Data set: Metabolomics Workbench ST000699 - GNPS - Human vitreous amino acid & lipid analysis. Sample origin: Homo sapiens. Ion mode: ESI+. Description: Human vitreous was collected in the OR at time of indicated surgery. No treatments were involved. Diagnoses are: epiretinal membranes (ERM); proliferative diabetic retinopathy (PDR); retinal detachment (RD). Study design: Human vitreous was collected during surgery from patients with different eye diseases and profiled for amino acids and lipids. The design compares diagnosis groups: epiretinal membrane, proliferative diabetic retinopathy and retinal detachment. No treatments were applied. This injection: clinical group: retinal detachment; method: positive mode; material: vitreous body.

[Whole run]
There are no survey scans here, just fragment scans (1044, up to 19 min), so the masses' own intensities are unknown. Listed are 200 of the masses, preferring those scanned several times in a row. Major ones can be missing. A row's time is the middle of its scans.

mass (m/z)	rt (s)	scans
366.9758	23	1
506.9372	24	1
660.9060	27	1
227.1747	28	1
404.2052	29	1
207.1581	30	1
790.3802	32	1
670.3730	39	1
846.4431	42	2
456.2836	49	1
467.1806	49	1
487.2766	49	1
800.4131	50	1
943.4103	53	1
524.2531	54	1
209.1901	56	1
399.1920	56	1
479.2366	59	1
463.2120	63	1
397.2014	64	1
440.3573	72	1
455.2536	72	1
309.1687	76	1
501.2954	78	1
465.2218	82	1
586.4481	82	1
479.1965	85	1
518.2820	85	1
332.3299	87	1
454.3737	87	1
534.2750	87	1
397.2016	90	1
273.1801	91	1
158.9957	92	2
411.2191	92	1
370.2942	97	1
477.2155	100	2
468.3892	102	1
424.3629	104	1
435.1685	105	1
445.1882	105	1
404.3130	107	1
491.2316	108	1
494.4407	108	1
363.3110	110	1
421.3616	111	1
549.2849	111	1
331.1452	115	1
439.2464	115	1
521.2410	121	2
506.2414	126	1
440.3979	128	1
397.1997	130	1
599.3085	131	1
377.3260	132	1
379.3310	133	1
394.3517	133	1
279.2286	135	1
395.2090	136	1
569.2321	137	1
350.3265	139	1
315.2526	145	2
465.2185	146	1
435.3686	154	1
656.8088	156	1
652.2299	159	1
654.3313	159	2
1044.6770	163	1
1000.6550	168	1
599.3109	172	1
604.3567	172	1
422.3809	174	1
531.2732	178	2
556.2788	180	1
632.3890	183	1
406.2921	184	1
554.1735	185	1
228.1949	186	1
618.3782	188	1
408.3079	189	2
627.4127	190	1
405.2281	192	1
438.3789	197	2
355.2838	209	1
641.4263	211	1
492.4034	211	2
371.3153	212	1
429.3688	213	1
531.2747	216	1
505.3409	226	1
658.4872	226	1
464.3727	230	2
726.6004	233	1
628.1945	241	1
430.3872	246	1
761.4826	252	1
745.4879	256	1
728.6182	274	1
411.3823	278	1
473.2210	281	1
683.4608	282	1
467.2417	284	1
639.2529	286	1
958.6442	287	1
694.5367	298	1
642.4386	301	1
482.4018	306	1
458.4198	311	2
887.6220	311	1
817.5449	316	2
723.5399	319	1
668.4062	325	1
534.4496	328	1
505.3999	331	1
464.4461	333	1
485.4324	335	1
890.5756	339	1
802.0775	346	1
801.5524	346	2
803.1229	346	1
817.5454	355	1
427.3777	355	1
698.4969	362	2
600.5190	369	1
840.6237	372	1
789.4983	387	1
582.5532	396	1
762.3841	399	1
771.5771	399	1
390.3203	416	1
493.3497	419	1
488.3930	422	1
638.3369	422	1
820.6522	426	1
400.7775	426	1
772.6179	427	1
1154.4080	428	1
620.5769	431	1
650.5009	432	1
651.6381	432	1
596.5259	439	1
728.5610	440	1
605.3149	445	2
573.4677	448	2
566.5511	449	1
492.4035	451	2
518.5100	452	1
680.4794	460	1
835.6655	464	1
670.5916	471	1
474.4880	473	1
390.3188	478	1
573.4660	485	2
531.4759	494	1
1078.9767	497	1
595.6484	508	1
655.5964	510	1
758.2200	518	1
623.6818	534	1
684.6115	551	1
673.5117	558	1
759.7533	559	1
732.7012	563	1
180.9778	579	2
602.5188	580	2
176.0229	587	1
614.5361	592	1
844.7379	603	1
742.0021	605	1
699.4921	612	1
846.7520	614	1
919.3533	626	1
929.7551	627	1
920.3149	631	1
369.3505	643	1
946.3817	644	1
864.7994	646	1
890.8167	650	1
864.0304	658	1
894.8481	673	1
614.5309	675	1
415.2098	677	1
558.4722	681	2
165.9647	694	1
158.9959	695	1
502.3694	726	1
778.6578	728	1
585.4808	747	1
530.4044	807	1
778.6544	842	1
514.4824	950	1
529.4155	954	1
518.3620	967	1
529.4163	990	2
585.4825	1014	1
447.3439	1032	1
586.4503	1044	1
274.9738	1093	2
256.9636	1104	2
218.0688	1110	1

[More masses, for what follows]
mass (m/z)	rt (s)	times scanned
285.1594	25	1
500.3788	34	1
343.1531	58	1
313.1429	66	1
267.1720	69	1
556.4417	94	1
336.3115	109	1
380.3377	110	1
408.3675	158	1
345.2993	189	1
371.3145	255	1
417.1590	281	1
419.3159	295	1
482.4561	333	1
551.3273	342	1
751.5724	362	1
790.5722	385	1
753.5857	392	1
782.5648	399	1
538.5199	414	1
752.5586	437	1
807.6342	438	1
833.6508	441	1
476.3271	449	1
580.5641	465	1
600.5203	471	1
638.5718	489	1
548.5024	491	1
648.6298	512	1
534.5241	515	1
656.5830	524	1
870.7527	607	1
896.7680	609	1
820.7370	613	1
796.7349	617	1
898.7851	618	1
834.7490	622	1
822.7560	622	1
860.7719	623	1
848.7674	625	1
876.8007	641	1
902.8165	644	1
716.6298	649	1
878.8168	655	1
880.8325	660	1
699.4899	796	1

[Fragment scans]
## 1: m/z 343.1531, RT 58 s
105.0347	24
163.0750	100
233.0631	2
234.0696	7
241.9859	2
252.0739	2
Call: [M+H]+ of C20H22O5; best candidate, uncertain: Di(propylene glycol) dibenzoate, CC(COCC(C)OC(=O)c1ccccc1)OC(=O)c1ccccc1. (p = 0.68). Class: Benzene and substituted derivatives.
Possible structures for C20H22O5 [M+H]+ (probability):
  Di(propylene glycol) dibenzoate, CC(COCC(C)OC(=O)c1ccccc1)OC(=O)c1ccccc1: 68%
  2-(2-benzoyloxypropoxy)propyl benzoate, CC(COC(=O)c1ccccc1)OCC(C)OC(=O)c1ccccc1: 9%
  3-(3-benzoyloxypropoxy)propyl benzoate, O=C(OCCCOCCCOC(=O)c1ccccc1)c1ccccc1: 8%
  2-(1-benzoyloxypropan-2-yloxy)propyl benzoate, CC(COC(=O)c1ccccc1)OC(C)COC(=O)c1ccccc1: 8%
  not listed: 7%
Peaks:
  163.0750 C10H11O2+ (C10H12O3 lost)
  105.0347 C7H5O+

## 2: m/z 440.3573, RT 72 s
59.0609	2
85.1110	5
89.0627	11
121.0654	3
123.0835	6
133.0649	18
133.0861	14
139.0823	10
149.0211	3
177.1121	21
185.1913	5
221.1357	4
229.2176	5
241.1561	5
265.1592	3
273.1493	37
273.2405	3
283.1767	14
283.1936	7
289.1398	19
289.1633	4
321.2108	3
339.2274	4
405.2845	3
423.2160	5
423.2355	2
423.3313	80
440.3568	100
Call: [M+NH4]+ of C22H46O7; a weak lead is CCCCCCCCCCOCCOCCOCCOCCOCCOCCO or something close to it. (p = 0.55).
Peaks:
  440.3568 precursor
  423.3313 C22H47O7+ (NH3 lost)
  283.1767 C12H27O7+ (C10H23N lost)
  229.2176 C14H29O2+
  185.1913 C12H25O+
  177.1121 C8H17O4+
  133.0861 C6H13O3+
  133.0649 C9H9O+

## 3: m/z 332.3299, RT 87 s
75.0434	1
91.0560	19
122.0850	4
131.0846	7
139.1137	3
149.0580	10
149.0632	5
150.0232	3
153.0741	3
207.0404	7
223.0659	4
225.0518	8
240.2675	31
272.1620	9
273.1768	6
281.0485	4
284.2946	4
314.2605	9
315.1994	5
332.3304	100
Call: [M]+ of C23H42N: Benzyl-dimethyl-tetradecylammonium, CCCCCCCCCCCCCC[N+](C)(C)Cc1ccccc1, or an isomer much like it.

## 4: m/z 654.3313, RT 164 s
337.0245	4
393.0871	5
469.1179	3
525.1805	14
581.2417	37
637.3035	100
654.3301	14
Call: [M+NH4]+ of C33H50O8P2; best candidate, uncertain: CC(C)(C)c1ccc(OP2(=O)OCC3(CO2)COP(=O)(Oc2ccc(C(C)(C)C)cc2C(C)(C)C)OC3)c(C(C)(C)C)c1. (p = 0.63).
Possible structures for C33H50O8P2 [M+NH4]+ (probability):
  CC(C)(C)c1ccc(OP2(=O)OCC3(CO2)COP(=O)(Oc2ccc(C(C)(C)C)cc2C(C)(C)C)OC3)c(C(C)(C)C)c1: 63%
  not listed: 37%
Peaks:
  654.3301 precursor
  637.3035 C33H51O8P2+ (NH3 lost)
  581.2417 C29H43O8P2+ (C4H11N lost)
  525.1805 C25H35O8P2+ (C8H19N lost)
  393.0871 C15H23O8P2+

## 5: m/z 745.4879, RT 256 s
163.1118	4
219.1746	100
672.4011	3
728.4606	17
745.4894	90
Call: [M+NH4]+ of C44H61N3O6; best candidate, uncertain: CC(C)(C)c1cc(Cn2c(=O)n(Cc3cc(C(C)(C)C)c(O)c(C(C)(C)C)c3)c(=O)n(Cc3cc(C(C)(C)C)c(O)c(C(C)(C)C)c3)c2=O)ccc1O. (p = 0.67).
Possible structures for C44H61N3O6 [M+NH4]+ (probability):
  CC(C)(C)c1cc(Cn2c(=O)n(Cc3cc(C(C)(C)C)c(O)c(C(C)(C)C)c3)c(=O)n(Cc3cc(C(C)(C)C)c(O)c(C(C)(C)C)c3)c2=O)ccc1O: 67%
  not listed: 33%
Peaks:
  745.4894 precursor
  728.4606 C44H62N3O6+ (NH3 lost)
  219.1746 C15H23O+
  163.1118 C11H15O+

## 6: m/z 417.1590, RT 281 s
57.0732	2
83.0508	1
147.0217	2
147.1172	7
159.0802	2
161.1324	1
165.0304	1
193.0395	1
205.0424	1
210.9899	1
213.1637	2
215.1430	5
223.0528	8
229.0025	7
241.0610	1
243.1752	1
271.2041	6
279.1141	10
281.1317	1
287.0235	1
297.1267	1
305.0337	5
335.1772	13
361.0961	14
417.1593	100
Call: [M+H]+ of C19H30O6P2; best candidate, uncertain: CC(C)(C)c1ccc(OP2OCC3(COP(O)OC3)CO2)c(C(C)(C)C)c1. (p = 0.57).
Possible structures for C19H30O6P2 [M+H]+ (probability):
  CC(C)(C)c1ccc(OP2OCC3(COP(O)OC3)CO2)c(C(C)(C)C)c1: 57%
  not listed: 43%
Peaks:
  417.1593 precursor
  361.0961 C15H23O6P2+ (C4H8 lost)
  335.1772 C19H28O3P+ (H3O3P lost)
  305.0337 C11H15O6P2+ (C8H16 lost)
  287.0235 C11H13O5P2+ (C8H18O lost)
  243.1752 C17H23O+ (C2H8O5P2 lost)
  229.0025 C5H11O6P2+ (C14H20 lost)
  215.1430 C15H19O+
  213.1637 C16H21+
  193.0395 C3H15O5P2+
  159.0802 C11H11O+
  147.1172 C11H15+

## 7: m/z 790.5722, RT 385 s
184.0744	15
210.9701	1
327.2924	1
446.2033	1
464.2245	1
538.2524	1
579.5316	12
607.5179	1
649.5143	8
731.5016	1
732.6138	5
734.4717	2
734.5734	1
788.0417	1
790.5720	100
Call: Probably PC O-38:7, C46H80NO7P, as [M+H]+. This scan alone may not settle the call. (p = 0.77).
Peaks:
  790.5720 precursor
  731.5016 C43H72O7P+ (C3H9N lost)

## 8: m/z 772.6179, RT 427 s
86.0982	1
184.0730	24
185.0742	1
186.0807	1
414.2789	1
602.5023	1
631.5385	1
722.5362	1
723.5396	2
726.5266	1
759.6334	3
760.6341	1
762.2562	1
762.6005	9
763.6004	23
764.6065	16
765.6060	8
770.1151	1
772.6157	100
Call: ether phosphatidylcholine; PC O-36:2; C44H86NO7P; [M+H]+. Only the total of carbons and double bonds is known.
Peaks:
  772.6157 precursor
  184.0730 C5H15NO4P+

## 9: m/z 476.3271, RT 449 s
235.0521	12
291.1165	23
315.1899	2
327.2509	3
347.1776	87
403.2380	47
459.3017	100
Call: [M+NH4]+ of C28H43O3P; best candidate, uncertain: bis(2,4-ditert-butylphenyl) hydrogen phosphite, CC(C)(C)c1ccc(OP(O)Oc2ccc(C(C)(C)C)cc2C(C)(C)C)c(C(C)(C)C)c1. This scan alone may not settle the call. (p = 0.53).
Possible structures for C28H43O3P [M+NH4]+ (probability):
  bis(2,4-ditert-butylphenyl) hydrogen phosphite, CC(C)(C)c1ccc(OP(O)Oc2ccc(C(C)(C)C)cc2C(C)(C)C)c(C(C)(C)C)c1: 53%
  not listed: 47%
Peaks:
  459.3017 C28H44O3P+ (NH3 lost)
  403.2380 C24H36O3P+ (C4H11N lost)
  347.1776 C20H28O3P+ (C8H19N lost)
  291.1165 C16H20O3P+ (C12H27N lost)
  235.0521 C12H12O3P+

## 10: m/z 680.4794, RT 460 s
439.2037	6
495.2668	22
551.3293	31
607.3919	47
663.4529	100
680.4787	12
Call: Likely Tris(2,4-di-tert-butylphenyl)phosphate, CC(C)(C)c1ccc(OP(=O)(Oc2ccc(C(C)(C)C)cc2C(C)(C)C)Oc2ccc(C(C)(C)C)cc2C(C)(C)C)c(C(C)(C)C)c1 or a close isomer (C42H63O4P, [M+NH4]+). (p = 0.78). Class: Organic phosphoric acids and derivatives.
Possible structures for C42H63O4P [M+NH4]+ (probability):
  Tris(2,4-di-tert-butylphenyl)phosphate, CC(C)(C)c1ccc(OP(=O)(Oc2ccc(C(C)(C)C)cc2C(C)(C)C)Oc2ccc(C(C)(C)C)cc2C(C)(C)C)c(C(C)(C)C)c1: 49%
  tris(3,5-ditert-butylphenyl) phosphate, CC(C)(C)c1cc(OP(=O)(Oc2cc(C(C)(C)C)cc(C(C)(C)C)c2)Oc2cc(C(C)(C)C)cc(C(C)(C)C)c2)cc(C(C)(C)C)c1: 4%
  not listed: 47%
Peaks:
  680.4787 precursor
  663.4529 C42H64O4P+ (NH3 lost)
  607.3919 C38H56O4P+ (C4H11N lost)
  551.3293 C34H48O4P+ (C8H19N lost)
  495.2668 C30H40O4P+ (C12H27N lost)
  439.2037 C26H32O4P+

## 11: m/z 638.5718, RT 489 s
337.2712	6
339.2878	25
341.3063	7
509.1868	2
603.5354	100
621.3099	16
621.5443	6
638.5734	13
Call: The fragments point to diacylglycerol: DG 18:1_18:1, C39H72O5, [M+NH4]+.
Peaks:
  638.5734 precursor
  621.5443 C39H73O5+ (NH3 lost)
  603.5354 C39H71O4+ (H2O + NH3 lost)
  341.3063 C21H41O3+
  339.2878 C21H39O3+
  337.2712 C21H37O3+

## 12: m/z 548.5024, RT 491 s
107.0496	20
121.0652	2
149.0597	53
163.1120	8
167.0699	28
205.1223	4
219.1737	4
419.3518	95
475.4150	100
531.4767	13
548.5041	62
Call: Likely Irganox 1076, CCCCCCCCCCCCCCCCCCOC(=O)CCc1cc(C(C)(C)C)c(O)c(C(C)(C)C)c1 or a close isomer (C35H62O3, [M+NH4]+). (p = 0.87).
Possible structures for C35H62O3 [M+NH4]+ (probability):
  Irganox 1076, CCCCCCCCCCCCCCCCCCOC(=O)CCc1cc(C(C)(C)C)c(O)c(C(C)(C)C)c1: 44%
  octadecyl 3-(2,3-ditert-butyl-4-hydroxyphenyl)propanoate, CCCCCCCCCCCCCCCCCCOC(=O)CCc1ccc(O)c(C(C)(C)C)c1C(C)(C)C: 3%
  not listed: 53%
Peaks:
  548.5041 precursor
  531.4767 C35H63O3+ (NH3 lost)
  475.4150 C31H55O3+ (C4H11N lost)
  419.3518 C27H47O3+ (C8H19N lost)
  219.1737 C15H23O+
  167.0699 C9H11O3+
  163.1120 C11H15O+
  149.0597 C9H9O2+
  107.0496 C7H7O+

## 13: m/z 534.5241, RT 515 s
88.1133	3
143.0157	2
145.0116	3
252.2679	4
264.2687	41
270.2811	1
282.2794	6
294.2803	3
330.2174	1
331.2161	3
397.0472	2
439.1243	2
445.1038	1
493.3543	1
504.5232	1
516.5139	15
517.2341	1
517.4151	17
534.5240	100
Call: The fragments point to ceramide: Cer 18:1;O2/17:0, C35H69NO3, [M+H-H2O]+. Double-bond positions are not determined.
Peaks:
  534.5240 precursor
  516.5139 C35H66NO+ (H2O lost)
  294.2803 C19H36NO+
  282.2794 C18H36NO+
  264.2687 C18H34N+
  252.2679 C17H34N+
  88.1133 C5H14N+

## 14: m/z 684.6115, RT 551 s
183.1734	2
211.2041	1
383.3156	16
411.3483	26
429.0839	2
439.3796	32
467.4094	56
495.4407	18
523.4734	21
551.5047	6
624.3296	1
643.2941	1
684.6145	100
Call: Lipid: TG 38:0 (C41H78O6, [M+NH4]+).
Peaks:
  684.6145 precursor
  551.5047 C35H67O4+ (C6H15NO2 lost)
  523.4734 C33H63O4+ (C8H19NO2 lost)
  495.4407 C31H59O4+ (C10H23NO2 lost)
  467.4094 C29H55O4+
  439.3796 C27H51O4+
  411.3483 C25H47O4+
  383.3156 C23H43O4+

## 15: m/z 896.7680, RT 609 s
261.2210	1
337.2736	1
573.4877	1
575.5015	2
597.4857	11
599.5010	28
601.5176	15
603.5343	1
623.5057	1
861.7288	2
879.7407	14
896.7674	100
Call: Level 3: TG 54:6 | C57H98O6 | [M+NH4]+. Only the total of carbons and double bonds is known.
Peaks:
  896.7674 precursor
  879.7407 C57H99O6+ (NH3 lost)
  861.7288 C57H97O5+ (H2O + NH3 lost)
  623.5057 C41H67O4+
  601.5176 C39H69O4+
  599.5010 C39H67O4+
  597.4857 C39H65O4+
  575.5015 C37H67O4+

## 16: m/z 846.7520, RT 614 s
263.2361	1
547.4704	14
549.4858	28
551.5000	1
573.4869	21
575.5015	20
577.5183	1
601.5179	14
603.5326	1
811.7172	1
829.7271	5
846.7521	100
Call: Lipid: TG 50:3 (C53H96O6, [M+NH4]+).
Peaks:
  846.7521 precursor
  829.7271 C53H97O6+ (NH3 lost)
  601.5179 C39H69O4+
  577.5183 C37H69O4+
  575.5015 C37H67O4+
  573.4869 C37H65O4+
  551.5000 C35H67O4+
  549.4858 C35H65O4+
  547.4704 C35H63O4+

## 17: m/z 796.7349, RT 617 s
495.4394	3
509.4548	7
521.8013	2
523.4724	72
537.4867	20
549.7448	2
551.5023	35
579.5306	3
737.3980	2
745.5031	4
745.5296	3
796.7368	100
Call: Level 3: TG 46:0 | C49H94O6 | [M+NH4]+. Sum composition; the individual chains are not resolved.
Peaks:
  796.7368 precursor
  551.5023 C35H67O4+
  537.4867 C34H65O4+
  523.4724 C33H63O4+
  509.4548 C32H61O4+
  495.4394 C31H59O4+

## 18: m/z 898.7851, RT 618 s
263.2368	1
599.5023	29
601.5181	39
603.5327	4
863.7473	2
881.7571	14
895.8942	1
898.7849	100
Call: Level 3: TG 54:5 | C57H100O6 | [M+NH4]+. Only the total of carbons and double bonds is known.
Peaks:
  898.7849 precursor
  881.7571 C57H101O6+ (NH3 lost)
  603.5327 C39H71O4+
  601.5181 C39H69O4+
  599.5023 C39H67O4+

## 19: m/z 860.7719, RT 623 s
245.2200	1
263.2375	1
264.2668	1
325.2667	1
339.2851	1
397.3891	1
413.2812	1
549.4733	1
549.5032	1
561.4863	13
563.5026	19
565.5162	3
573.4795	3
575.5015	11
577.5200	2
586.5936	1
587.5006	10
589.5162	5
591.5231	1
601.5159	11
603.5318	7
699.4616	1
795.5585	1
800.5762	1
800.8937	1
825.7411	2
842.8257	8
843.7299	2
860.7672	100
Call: [M+NH4]+ of TG 51:3, C54H98O6 (rule-based lipid annotation). Sum composition; the individual chains are not resolved.
Peaks:
  860.7672 precursor
  825.7411 C54H97O5+ (H2O + NH3 lost)
  603.5318 C39H71O4+
  601.5159 C39H69O4+
  589.5162 C38H69O4+
  587.5006 C38H67O4+
  577.5200 C37H69O4+
  575.5015 C37H67O4+
  565.5162 C36H69O4+
  563.5026 C36H67O4+
  561.4863 C36H65O4+
  264.2668 C18H34N+

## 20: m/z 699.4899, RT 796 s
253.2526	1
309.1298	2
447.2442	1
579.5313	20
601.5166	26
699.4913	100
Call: A weak lead: PA 34:0, C37H73O8P, [M+Na]+. (p = 0.70).
Peaks:
  699.4913 precursor
  601.5166 C37H70NaO4+ (H3PO4 lost)
  579.5313 C35H72NaO4+ (C2HO4P lost)

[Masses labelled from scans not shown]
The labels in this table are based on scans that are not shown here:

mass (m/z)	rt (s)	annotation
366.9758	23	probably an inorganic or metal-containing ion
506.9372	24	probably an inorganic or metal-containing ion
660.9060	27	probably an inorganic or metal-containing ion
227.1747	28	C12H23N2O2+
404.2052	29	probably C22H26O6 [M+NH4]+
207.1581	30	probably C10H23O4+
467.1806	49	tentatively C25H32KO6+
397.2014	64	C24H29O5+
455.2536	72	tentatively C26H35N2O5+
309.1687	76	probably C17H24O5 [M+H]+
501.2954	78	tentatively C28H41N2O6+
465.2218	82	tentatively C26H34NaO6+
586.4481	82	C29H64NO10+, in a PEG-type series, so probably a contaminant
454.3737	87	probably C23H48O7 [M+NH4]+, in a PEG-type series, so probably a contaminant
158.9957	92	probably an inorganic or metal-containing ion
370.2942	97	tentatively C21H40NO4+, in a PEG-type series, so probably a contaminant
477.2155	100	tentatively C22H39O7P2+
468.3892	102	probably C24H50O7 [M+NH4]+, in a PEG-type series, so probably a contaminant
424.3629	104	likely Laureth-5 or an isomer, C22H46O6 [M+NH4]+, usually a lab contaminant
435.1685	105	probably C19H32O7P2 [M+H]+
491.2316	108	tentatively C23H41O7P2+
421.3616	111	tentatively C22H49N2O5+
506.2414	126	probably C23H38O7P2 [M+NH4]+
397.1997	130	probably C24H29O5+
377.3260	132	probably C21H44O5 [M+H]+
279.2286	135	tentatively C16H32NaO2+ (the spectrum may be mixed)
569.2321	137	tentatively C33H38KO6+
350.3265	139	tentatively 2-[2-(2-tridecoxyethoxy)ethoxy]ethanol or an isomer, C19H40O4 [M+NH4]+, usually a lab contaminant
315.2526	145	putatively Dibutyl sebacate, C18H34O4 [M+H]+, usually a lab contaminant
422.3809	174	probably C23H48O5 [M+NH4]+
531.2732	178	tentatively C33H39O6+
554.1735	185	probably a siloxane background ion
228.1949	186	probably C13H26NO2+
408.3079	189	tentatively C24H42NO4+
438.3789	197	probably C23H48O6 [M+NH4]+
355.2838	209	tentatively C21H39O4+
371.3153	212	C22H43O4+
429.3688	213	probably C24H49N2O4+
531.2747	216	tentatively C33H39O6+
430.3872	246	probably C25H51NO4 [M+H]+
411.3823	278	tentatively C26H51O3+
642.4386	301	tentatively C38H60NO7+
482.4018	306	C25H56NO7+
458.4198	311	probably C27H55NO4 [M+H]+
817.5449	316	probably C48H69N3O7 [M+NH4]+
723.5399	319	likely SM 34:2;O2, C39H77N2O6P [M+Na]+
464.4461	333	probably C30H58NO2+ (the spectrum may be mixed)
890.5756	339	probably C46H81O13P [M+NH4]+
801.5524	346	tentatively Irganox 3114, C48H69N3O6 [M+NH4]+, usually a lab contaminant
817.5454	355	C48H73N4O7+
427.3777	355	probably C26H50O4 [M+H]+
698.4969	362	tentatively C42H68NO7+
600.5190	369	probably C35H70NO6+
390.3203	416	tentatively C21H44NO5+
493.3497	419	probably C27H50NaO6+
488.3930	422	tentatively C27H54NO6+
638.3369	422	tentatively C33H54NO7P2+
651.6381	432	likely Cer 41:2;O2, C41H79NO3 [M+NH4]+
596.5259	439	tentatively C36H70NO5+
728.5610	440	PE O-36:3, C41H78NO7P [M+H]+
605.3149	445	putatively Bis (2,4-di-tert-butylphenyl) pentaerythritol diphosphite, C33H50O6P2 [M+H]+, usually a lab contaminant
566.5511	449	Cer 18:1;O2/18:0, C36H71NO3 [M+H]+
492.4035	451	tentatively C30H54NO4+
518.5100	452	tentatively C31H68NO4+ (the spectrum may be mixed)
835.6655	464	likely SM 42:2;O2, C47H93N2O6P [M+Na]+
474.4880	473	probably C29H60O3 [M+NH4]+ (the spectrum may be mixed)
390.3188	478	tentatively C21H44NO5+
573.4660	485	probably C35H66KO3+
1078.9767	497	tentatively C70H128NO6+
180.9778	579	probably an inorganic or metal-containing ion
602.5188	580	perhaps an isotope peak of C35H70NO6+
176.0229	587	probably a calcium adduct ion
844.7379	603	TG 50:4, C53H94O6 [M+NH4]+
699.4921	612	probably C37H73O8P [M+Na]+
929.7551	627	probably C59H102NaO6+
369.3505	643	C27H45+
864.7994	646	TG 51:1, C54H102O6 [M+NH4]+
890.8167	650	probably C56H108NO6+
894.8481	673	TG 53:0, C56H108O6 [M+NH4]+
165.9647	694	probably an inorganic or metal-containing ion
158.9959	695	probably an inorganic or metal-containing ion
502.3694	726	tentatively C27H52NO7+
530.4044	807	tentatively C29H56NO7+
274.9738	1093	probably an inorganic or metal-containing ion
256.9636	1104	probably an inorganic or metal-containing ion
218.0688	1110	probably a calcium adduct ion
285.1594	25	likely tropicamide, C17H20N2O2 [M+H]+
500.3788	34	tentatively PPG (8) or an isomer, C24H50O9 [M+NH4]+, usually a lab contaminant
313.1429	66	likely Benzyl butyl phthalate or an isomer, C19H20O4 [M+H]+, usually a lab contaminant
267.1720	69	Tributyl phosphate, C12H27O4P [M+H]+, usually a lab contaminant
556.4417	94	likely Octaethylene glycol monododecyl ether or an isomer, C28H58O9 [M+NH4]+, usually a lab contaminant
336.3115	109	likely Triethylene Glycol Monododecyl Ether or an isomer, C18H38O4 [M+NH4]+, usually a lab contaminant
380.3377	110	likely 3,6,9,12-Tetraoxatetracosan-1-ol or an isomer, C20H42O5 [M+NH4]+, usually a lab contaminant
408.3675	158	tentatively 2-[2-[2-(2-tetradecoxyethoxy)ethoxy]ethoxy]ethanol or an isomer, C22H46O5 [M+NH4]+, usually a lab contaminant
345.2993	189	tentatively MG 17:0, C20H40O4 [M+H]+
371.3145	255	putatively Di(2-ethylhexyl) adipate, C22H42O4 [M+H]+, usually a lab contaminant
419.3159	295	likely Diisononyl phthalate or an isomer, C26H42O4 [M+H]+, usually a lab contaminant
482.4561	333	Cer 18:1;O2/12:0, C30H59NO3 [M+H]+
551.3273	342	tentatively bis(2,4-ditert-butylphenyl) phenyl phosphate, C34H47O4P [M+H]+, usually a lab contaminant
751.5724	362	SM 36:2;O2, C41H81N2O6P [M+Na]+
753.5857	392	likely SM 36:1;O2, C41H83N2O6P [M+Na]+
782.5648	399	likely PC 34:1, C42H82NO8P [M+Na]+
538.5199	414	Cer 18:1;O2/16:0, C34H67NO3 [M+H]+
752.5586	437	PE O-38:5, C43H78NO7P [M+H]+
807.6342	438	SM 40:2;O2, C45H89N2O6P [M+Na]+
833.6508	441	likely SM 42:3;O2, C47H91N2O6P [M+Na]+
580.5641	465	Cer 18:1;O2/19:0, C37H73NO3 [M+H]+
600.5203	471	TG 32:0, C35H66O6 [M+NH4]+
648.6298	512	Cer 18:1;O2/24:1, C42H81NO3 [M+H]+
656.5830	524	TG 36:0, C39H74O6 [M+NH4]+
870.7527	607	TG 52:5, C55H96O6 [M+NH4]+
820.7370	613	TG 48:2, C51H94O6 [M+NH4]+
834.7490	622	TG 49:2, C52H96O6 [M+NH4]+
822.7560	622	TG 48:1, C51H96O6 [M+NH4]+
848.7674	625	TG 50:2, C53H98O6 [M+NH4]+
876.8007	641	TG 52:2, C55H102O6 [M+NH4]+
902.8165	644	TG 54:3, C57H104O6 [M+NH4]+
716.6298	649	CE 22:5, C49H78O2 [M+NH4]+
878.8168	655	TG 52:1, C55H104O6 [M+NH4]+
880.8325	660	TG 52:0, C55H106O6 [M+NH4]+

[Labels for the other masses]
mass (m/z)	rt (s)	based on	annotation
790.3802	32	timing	probably [2M+NH4]+ of the molecule that gives 404.2052 (C22H26O6)
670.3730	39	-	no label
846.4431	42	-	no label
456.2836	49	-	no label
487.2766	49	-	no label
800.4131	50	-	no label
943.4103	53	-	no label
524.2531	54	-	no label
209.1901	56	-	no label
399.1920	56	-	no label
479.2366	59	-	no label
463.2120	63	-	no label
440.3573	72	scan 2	tentatively CCCCCCCCCCOCCOCCOCCOCCOCCOCCO or an isomer, C22H46O7 [M+NH4]+, usually a lab contaminant
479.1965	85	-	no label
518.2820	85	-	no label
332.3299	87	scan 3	likely Benzyl-dimethyl-tetradecylammonium or an isomer, C23H42N [M]+, usually a lab contaminant
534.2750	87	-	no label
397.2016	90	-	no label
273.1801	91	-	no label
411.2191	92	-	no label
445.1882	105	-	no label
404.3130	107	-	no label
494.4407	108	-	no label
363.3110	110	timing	probably [M+H]+ of the molecule that gives 380.3377 (likely 3,6,9,12-Tetraoxatetracosan-1-ol or an isomer), usually a lab contaminant
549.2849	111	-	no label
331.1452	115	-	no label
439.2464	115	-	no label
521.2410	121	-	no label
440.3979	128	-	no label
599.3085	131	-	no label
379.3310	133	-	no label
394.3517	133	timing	probably [M+NH4]+ of the molecule that gives 377.3260 (C21H44O5)
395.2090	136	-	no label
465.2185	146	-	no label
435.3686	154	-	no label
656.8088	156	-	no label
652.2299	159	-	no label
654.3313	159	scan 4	tentatively CC(C)(C)c1ccc(OP2(=O)OCC3(CO2)COP(=O)(Oc2ccc(C(C)(C)C)cc2C(C)(C)C)OC3)c(C(C)(C)C)c1, C33H50O8P2 [M+NH4]+, usually a lab contaminant
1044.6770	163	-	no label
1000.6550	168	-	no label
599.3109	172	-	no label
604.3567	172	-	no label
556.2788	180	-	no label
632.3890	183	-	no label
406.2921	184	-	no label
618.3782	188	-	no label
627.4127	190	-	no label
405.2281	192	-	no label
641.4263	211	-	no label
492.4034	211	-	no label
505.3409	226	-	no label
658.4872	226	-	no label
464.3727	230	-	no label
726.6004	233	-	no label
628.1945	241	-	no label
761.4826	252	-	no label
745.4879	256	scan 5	tentatively CC(C)(C)c1cc(Cn2c(=O)n(Cc3cc(C(C)(C)C)c(O)c(C(C)(C)C)c3)c(=O)n(Cc3cc(C(C)(C)C)c(O)c(C(C)(C)C)c3)c2=O)ccc1O, C44H61N3O6 [M+NH4]+, usually a lab contaminant
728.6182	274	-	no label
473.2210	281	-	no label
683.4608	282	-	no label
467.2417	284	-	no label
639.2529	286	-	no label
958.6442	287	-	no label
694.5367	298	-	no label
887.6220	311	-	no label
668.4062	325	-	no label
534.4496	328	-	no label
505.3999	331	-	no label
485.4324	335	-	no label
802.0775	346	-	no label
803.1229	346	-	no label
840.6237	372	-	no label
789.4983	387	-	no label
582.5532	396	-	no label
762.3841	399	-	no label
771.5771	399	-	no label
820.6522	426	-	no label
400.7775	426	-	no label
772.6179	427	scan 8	PC O-36:2, C44H86NO7P [M+H]+
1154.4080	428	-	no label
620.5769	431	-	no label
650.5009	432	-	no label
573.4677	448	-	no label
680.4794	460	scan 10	likely Tris(2,4-di-tert-butylphenyl)phosphate or an isomer, C42H63O4P [M+NH4]+, usually a lab contaminant
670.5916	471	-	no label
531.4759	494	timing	probably [M+H]+ of the molecule that gives 548.5024 (likely Irganox 1076 or an isomer), usually a lab contaminant
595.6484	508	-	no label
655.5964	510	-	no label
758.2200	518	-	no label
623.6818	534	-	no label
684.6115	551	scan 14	TG 38:0, C41H78O6 [M+NH4]+
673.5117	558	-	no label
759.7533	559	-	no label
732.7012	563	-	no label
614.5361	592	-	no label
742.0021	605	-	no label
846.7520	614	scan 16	TG 50:3, C53H96O6 [M+NH4]+
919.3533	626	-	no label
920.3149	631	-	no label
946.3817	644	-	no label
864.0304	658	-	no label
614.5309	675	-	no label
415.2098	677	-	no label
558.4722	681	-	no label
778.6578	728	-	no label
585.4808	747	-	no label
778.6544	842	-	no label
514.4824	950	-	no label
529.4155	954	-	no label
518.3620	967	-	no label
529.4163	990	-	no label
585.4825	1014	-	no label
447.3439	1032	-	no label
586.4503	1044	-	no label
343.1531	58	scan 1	tentatively Di(propylene glycol) dibenzoate, C20H22O5 [M+H]+, usually a lab contaminant
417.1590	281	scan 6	tentatively CC(C)(C)c1ccc(OP2OCC3(COP(O)OC3)CO2)c(C(C)(C)C)c1, C19H30O6P2 [M+H]+, usually a lab contaminant
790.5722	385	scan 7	likely PC O-38:7, C46H80NO7P [M+H]+
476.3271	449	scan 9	tentatively bis(2,4-ditert-butylphenyl) hydrogen phosphite, C28H43O3P [M+NH4]+, usually a lab contaminant
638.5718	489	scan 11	DG 18:1_18:1, C39H72O5 [M+NH4]+
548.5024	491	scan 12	likely Irganox 1076 or an isomer, C35H62O3 [M+NH4]+, usually a lab contaminant
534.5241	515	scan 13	Cer 18:1;O2/17:0, C35H69NO3 [M+H-H2O]+
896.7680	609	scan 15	TG 54:6, C57H98O6 [M+NH4]+
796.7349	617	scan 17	TG 46:0, C49H94O6 [M+NH4]+
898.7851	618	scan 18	TG 54:5, C57H100O6 [M+NH4]+
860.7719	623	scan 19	TG 51:3, C54H98O6 [M+NH4]+
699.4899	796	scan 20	tentatively PA 34:0, C37H73O8P [M+Na]+

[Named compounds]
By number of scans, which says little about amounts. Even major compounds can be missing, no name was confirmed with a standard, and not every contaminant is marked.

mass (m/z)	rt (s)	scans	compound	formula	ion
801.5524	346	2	tentatively Irganox 3114, usually a lab contaminant	C48H69N3O6	[M+NH4]+
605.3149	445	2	putatively Bis (2,4-di-tert-butylphenyl) pentaerythritol diphosphite, usually a lab contaminant	C33H50O6P2	[M+H]+
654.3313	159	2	tentatively CC(C)(C)c1ccc(OP2(=O)OCC3(CO2)COP(=O)(Oc2ccc(C(C)(C)C)cc2C(C)(C)C)OC3)c(C(C)(C)C)c1, usually a lab contaminant	C33H50O8P2	[M+NH4]+
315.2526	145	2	putatively Dibutyl sebacate, usually a lab contaminant	C18H34O4	[M+H]+
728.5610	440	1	PE O-36:3	C41H78NO7P	[M+H]+
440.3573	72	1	tentatively CCCCCCCCCCOCCOCCOCCOCCOCCOCCO or an isomer, usually a lab contaminant	C22H46O7	[M+NH4]+
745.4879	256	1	tentatively CC(C)(C)c1cc(Cn2c(=O)n(Cc3cc(C(C)(C)C)c(O)c(C(C)(C)C)c3)c(=O)n(Cc3cc(C(C)(C)C)c(O)c(C(C)(C)C)c3)c2=O)ccc1O, usually a lab contaminant	C44H61N3O6	[M+NH4]+
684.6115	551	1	TG 38:0	C41H78O6	[M+NH4]+
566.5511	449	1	Cer 18:1;O2/18:0	C36H71NO3	[M+H]+
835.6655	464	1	likely SM 42:2;O2	C47H93N2O6P	[M+Na]+
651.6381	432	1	likely Cer 41:2;O2	C41H79NO3	[M+NH4]+
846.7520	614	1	TG 50:3	C53H96O6	[M+NH4]+
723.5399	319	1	likely SM 34:2;O2	C39H77N2O6P	[M+Na]+
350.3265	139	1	tentatively 2-[2-(2-tridecoxyethoxy)ethoxy]ethanol or an isomer, usually a lab contaminant	C19H40O4	[M+NH4]+
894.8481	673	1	TG 53:0	C56H108O6	[M+NH4]+
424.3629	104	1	likely Laureth-5 or an isomer, usually a lab contaminant	C22H46O6	[M+NH4]+
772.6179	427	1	PC O-36:2	C44H86NO7P	[M+H]+
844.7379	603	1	TG 50:4	C53H94O6	[M+NH4]+
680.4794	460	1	likely Tris(2,4-di-tert-butylphenyl)phosphate or an isomer, usually a lab contaminant	C42H63O4P	[M+NH4]+
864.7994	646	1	TG 51:1	C54H102O6	[M+NH4]+
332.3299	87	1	likely Benzyl-dimethyl-tetradecylammonium or an isomer, usually a lab contaminant	C23H42N	[M]+
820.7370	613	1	TG 48:2	C51H94O6	[M+NH4]+
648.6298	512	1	Cer 18:1;O2/24:1	C42H81NO3	[M+H]+
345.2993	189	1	tentatively MG 17:0	C20H40O4	[M+H]+
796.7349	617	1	TG 46:0	C49H94O6	[M+NH4]+
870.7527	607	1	TG 52:5	C55H96O6	[M+NH4]+
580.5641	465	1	Cer 18:1;O2/19:0	C37H73NO3	[M+H]+
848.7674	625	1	TG 50:2	C53H98O6	[M+NH4]+
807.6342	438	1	SM 40:2;O2	C45H89N2O6P	[M+Na]+
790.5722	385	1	likely PC O-38:7	C46H80NO7P	[M+H]+
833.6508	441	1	likely SM 42:3;O2	C47H91N2O6P	[M+Na]+
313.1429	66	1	likely Benzyl butyl phthalate or an isomer, usually a lab contaminant	C19H20O4	[M+H]+
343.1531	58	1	tentatively Di(propylene glycol) dibenzoate, usually a lab contaminant	C20H22O5	[M+H]+
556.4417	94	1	likely Octaethylene glycol monododecyl ether or an isomer, usually a lab contaminant	C28H58O9	[M+NH4]+
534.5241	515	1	Cer 18:1;O2/17:0	C35H69NO3	[M+H-H2O]+
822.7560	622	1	TG 48:1	C51H96O6	[M+NH4]+
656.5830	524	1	TG 36:0	C39H74O6	[M+NH4]+
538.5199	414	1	Cer 18:1;O2/16:0	C34H67NO3	[M+H]+
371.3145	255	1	putatively Di(2-ethylhexyl) adipate, usually a lab contaminant	C22H42O4	[M+H]+
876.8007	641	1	TG 52:2	C55H102O6	[M+NH4]+
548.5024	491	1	likely Irganox 1076 or an isomer, usually a lab contaminant	C35H62O3	[M+NH4]+
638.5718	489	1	DG 18:1_18:1	C39H72O5	[M+NH4]+
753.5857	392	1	likely SM 36:1;O2	C41H83N2O6P	[M+Na]+
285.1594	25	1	likely tropicamide	C17H20N2O2	[M+H]+
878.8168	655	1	TG 52:1	C55H104O6	[M+NH4]+
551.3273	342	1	tentatively bis(2,4-ditert-butylphenyl) phenyl phosphate, usually a lab contaminant	C34H47O4P	[M+H]+
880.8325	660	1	TG 52:0	C55H106O6	[M+NH4]+
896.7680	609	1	TG 54:6	C57H98O6	[M+NH4]+
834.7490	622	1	TG 49:2	C52H96O6	[M+NH4]+
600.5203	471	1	TG 32:0	C35H66O6	[M+NH4]+
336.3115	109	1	likely Triethylene Glycol Monododecyl Ether or an isomer, usually a lab contaminant	C18H38O4	[M+NH4]+
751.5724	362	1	SM 36:2;O2	C41H81N2O6P	[M+Na]+
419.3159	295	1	likely Diisononyl phthalate or an isomer, usually a lab contaminant	C26H42O4	[M+H]+
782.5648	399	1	likely PC 34:1	C42H82NO8P	[M+Na]+
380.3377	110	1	likely 3,6,9,12-Tetraoxatetracosan-1-ol or an isomer, usually a lab contaminant	C20H42O5	[M+NH4]+
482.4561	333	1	Cer 18:1;O2/12:0	C30H59NO3	[M+H]+
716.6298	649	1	CE 22:5	C49H78O2	[M+NH4]+
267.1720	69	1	Tributyl phosphate, usually a lab contaminant	C12H27O4P	[M+H]+
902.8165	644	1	TG 54:3	C57H104O6	[M+NH4]+
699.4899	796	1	tentatively PA 34:0	C37H73O8P	[M+Na]+
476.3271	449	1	tentatively bis(2,4-ditert-butylphenyl) hydrogen phosphite, usually a lab contaminant	C28H43O3P	[M+NH4]+
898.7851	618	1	TG 54:5	C57H100O6	[M+NH4]+
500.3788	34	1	tentatively PPG (8) or an isomer, usually a lab contaminant	C24H50O9	[M+NH4]+
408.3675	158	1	tentatively 2-[2-[2-(2-tetradecoxyethoxy)ethoxy]ethoxy]ethanol or an isomer, usually a lab contaminant	C22H46O5	[M+NH4]+
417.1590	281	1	tentatively CC(C)(C)c1ccc(OP2OCC3(COP(O)OC3)CO2)c(C(C)(C)C)c1, usually a lab contaminant	C19H30O6P2	[M+H]+
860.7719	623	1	TG 51:3	C54H98O6	[M+NH4]+
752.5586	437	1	PE O-38:5	C43H78NO7P	[M+H]+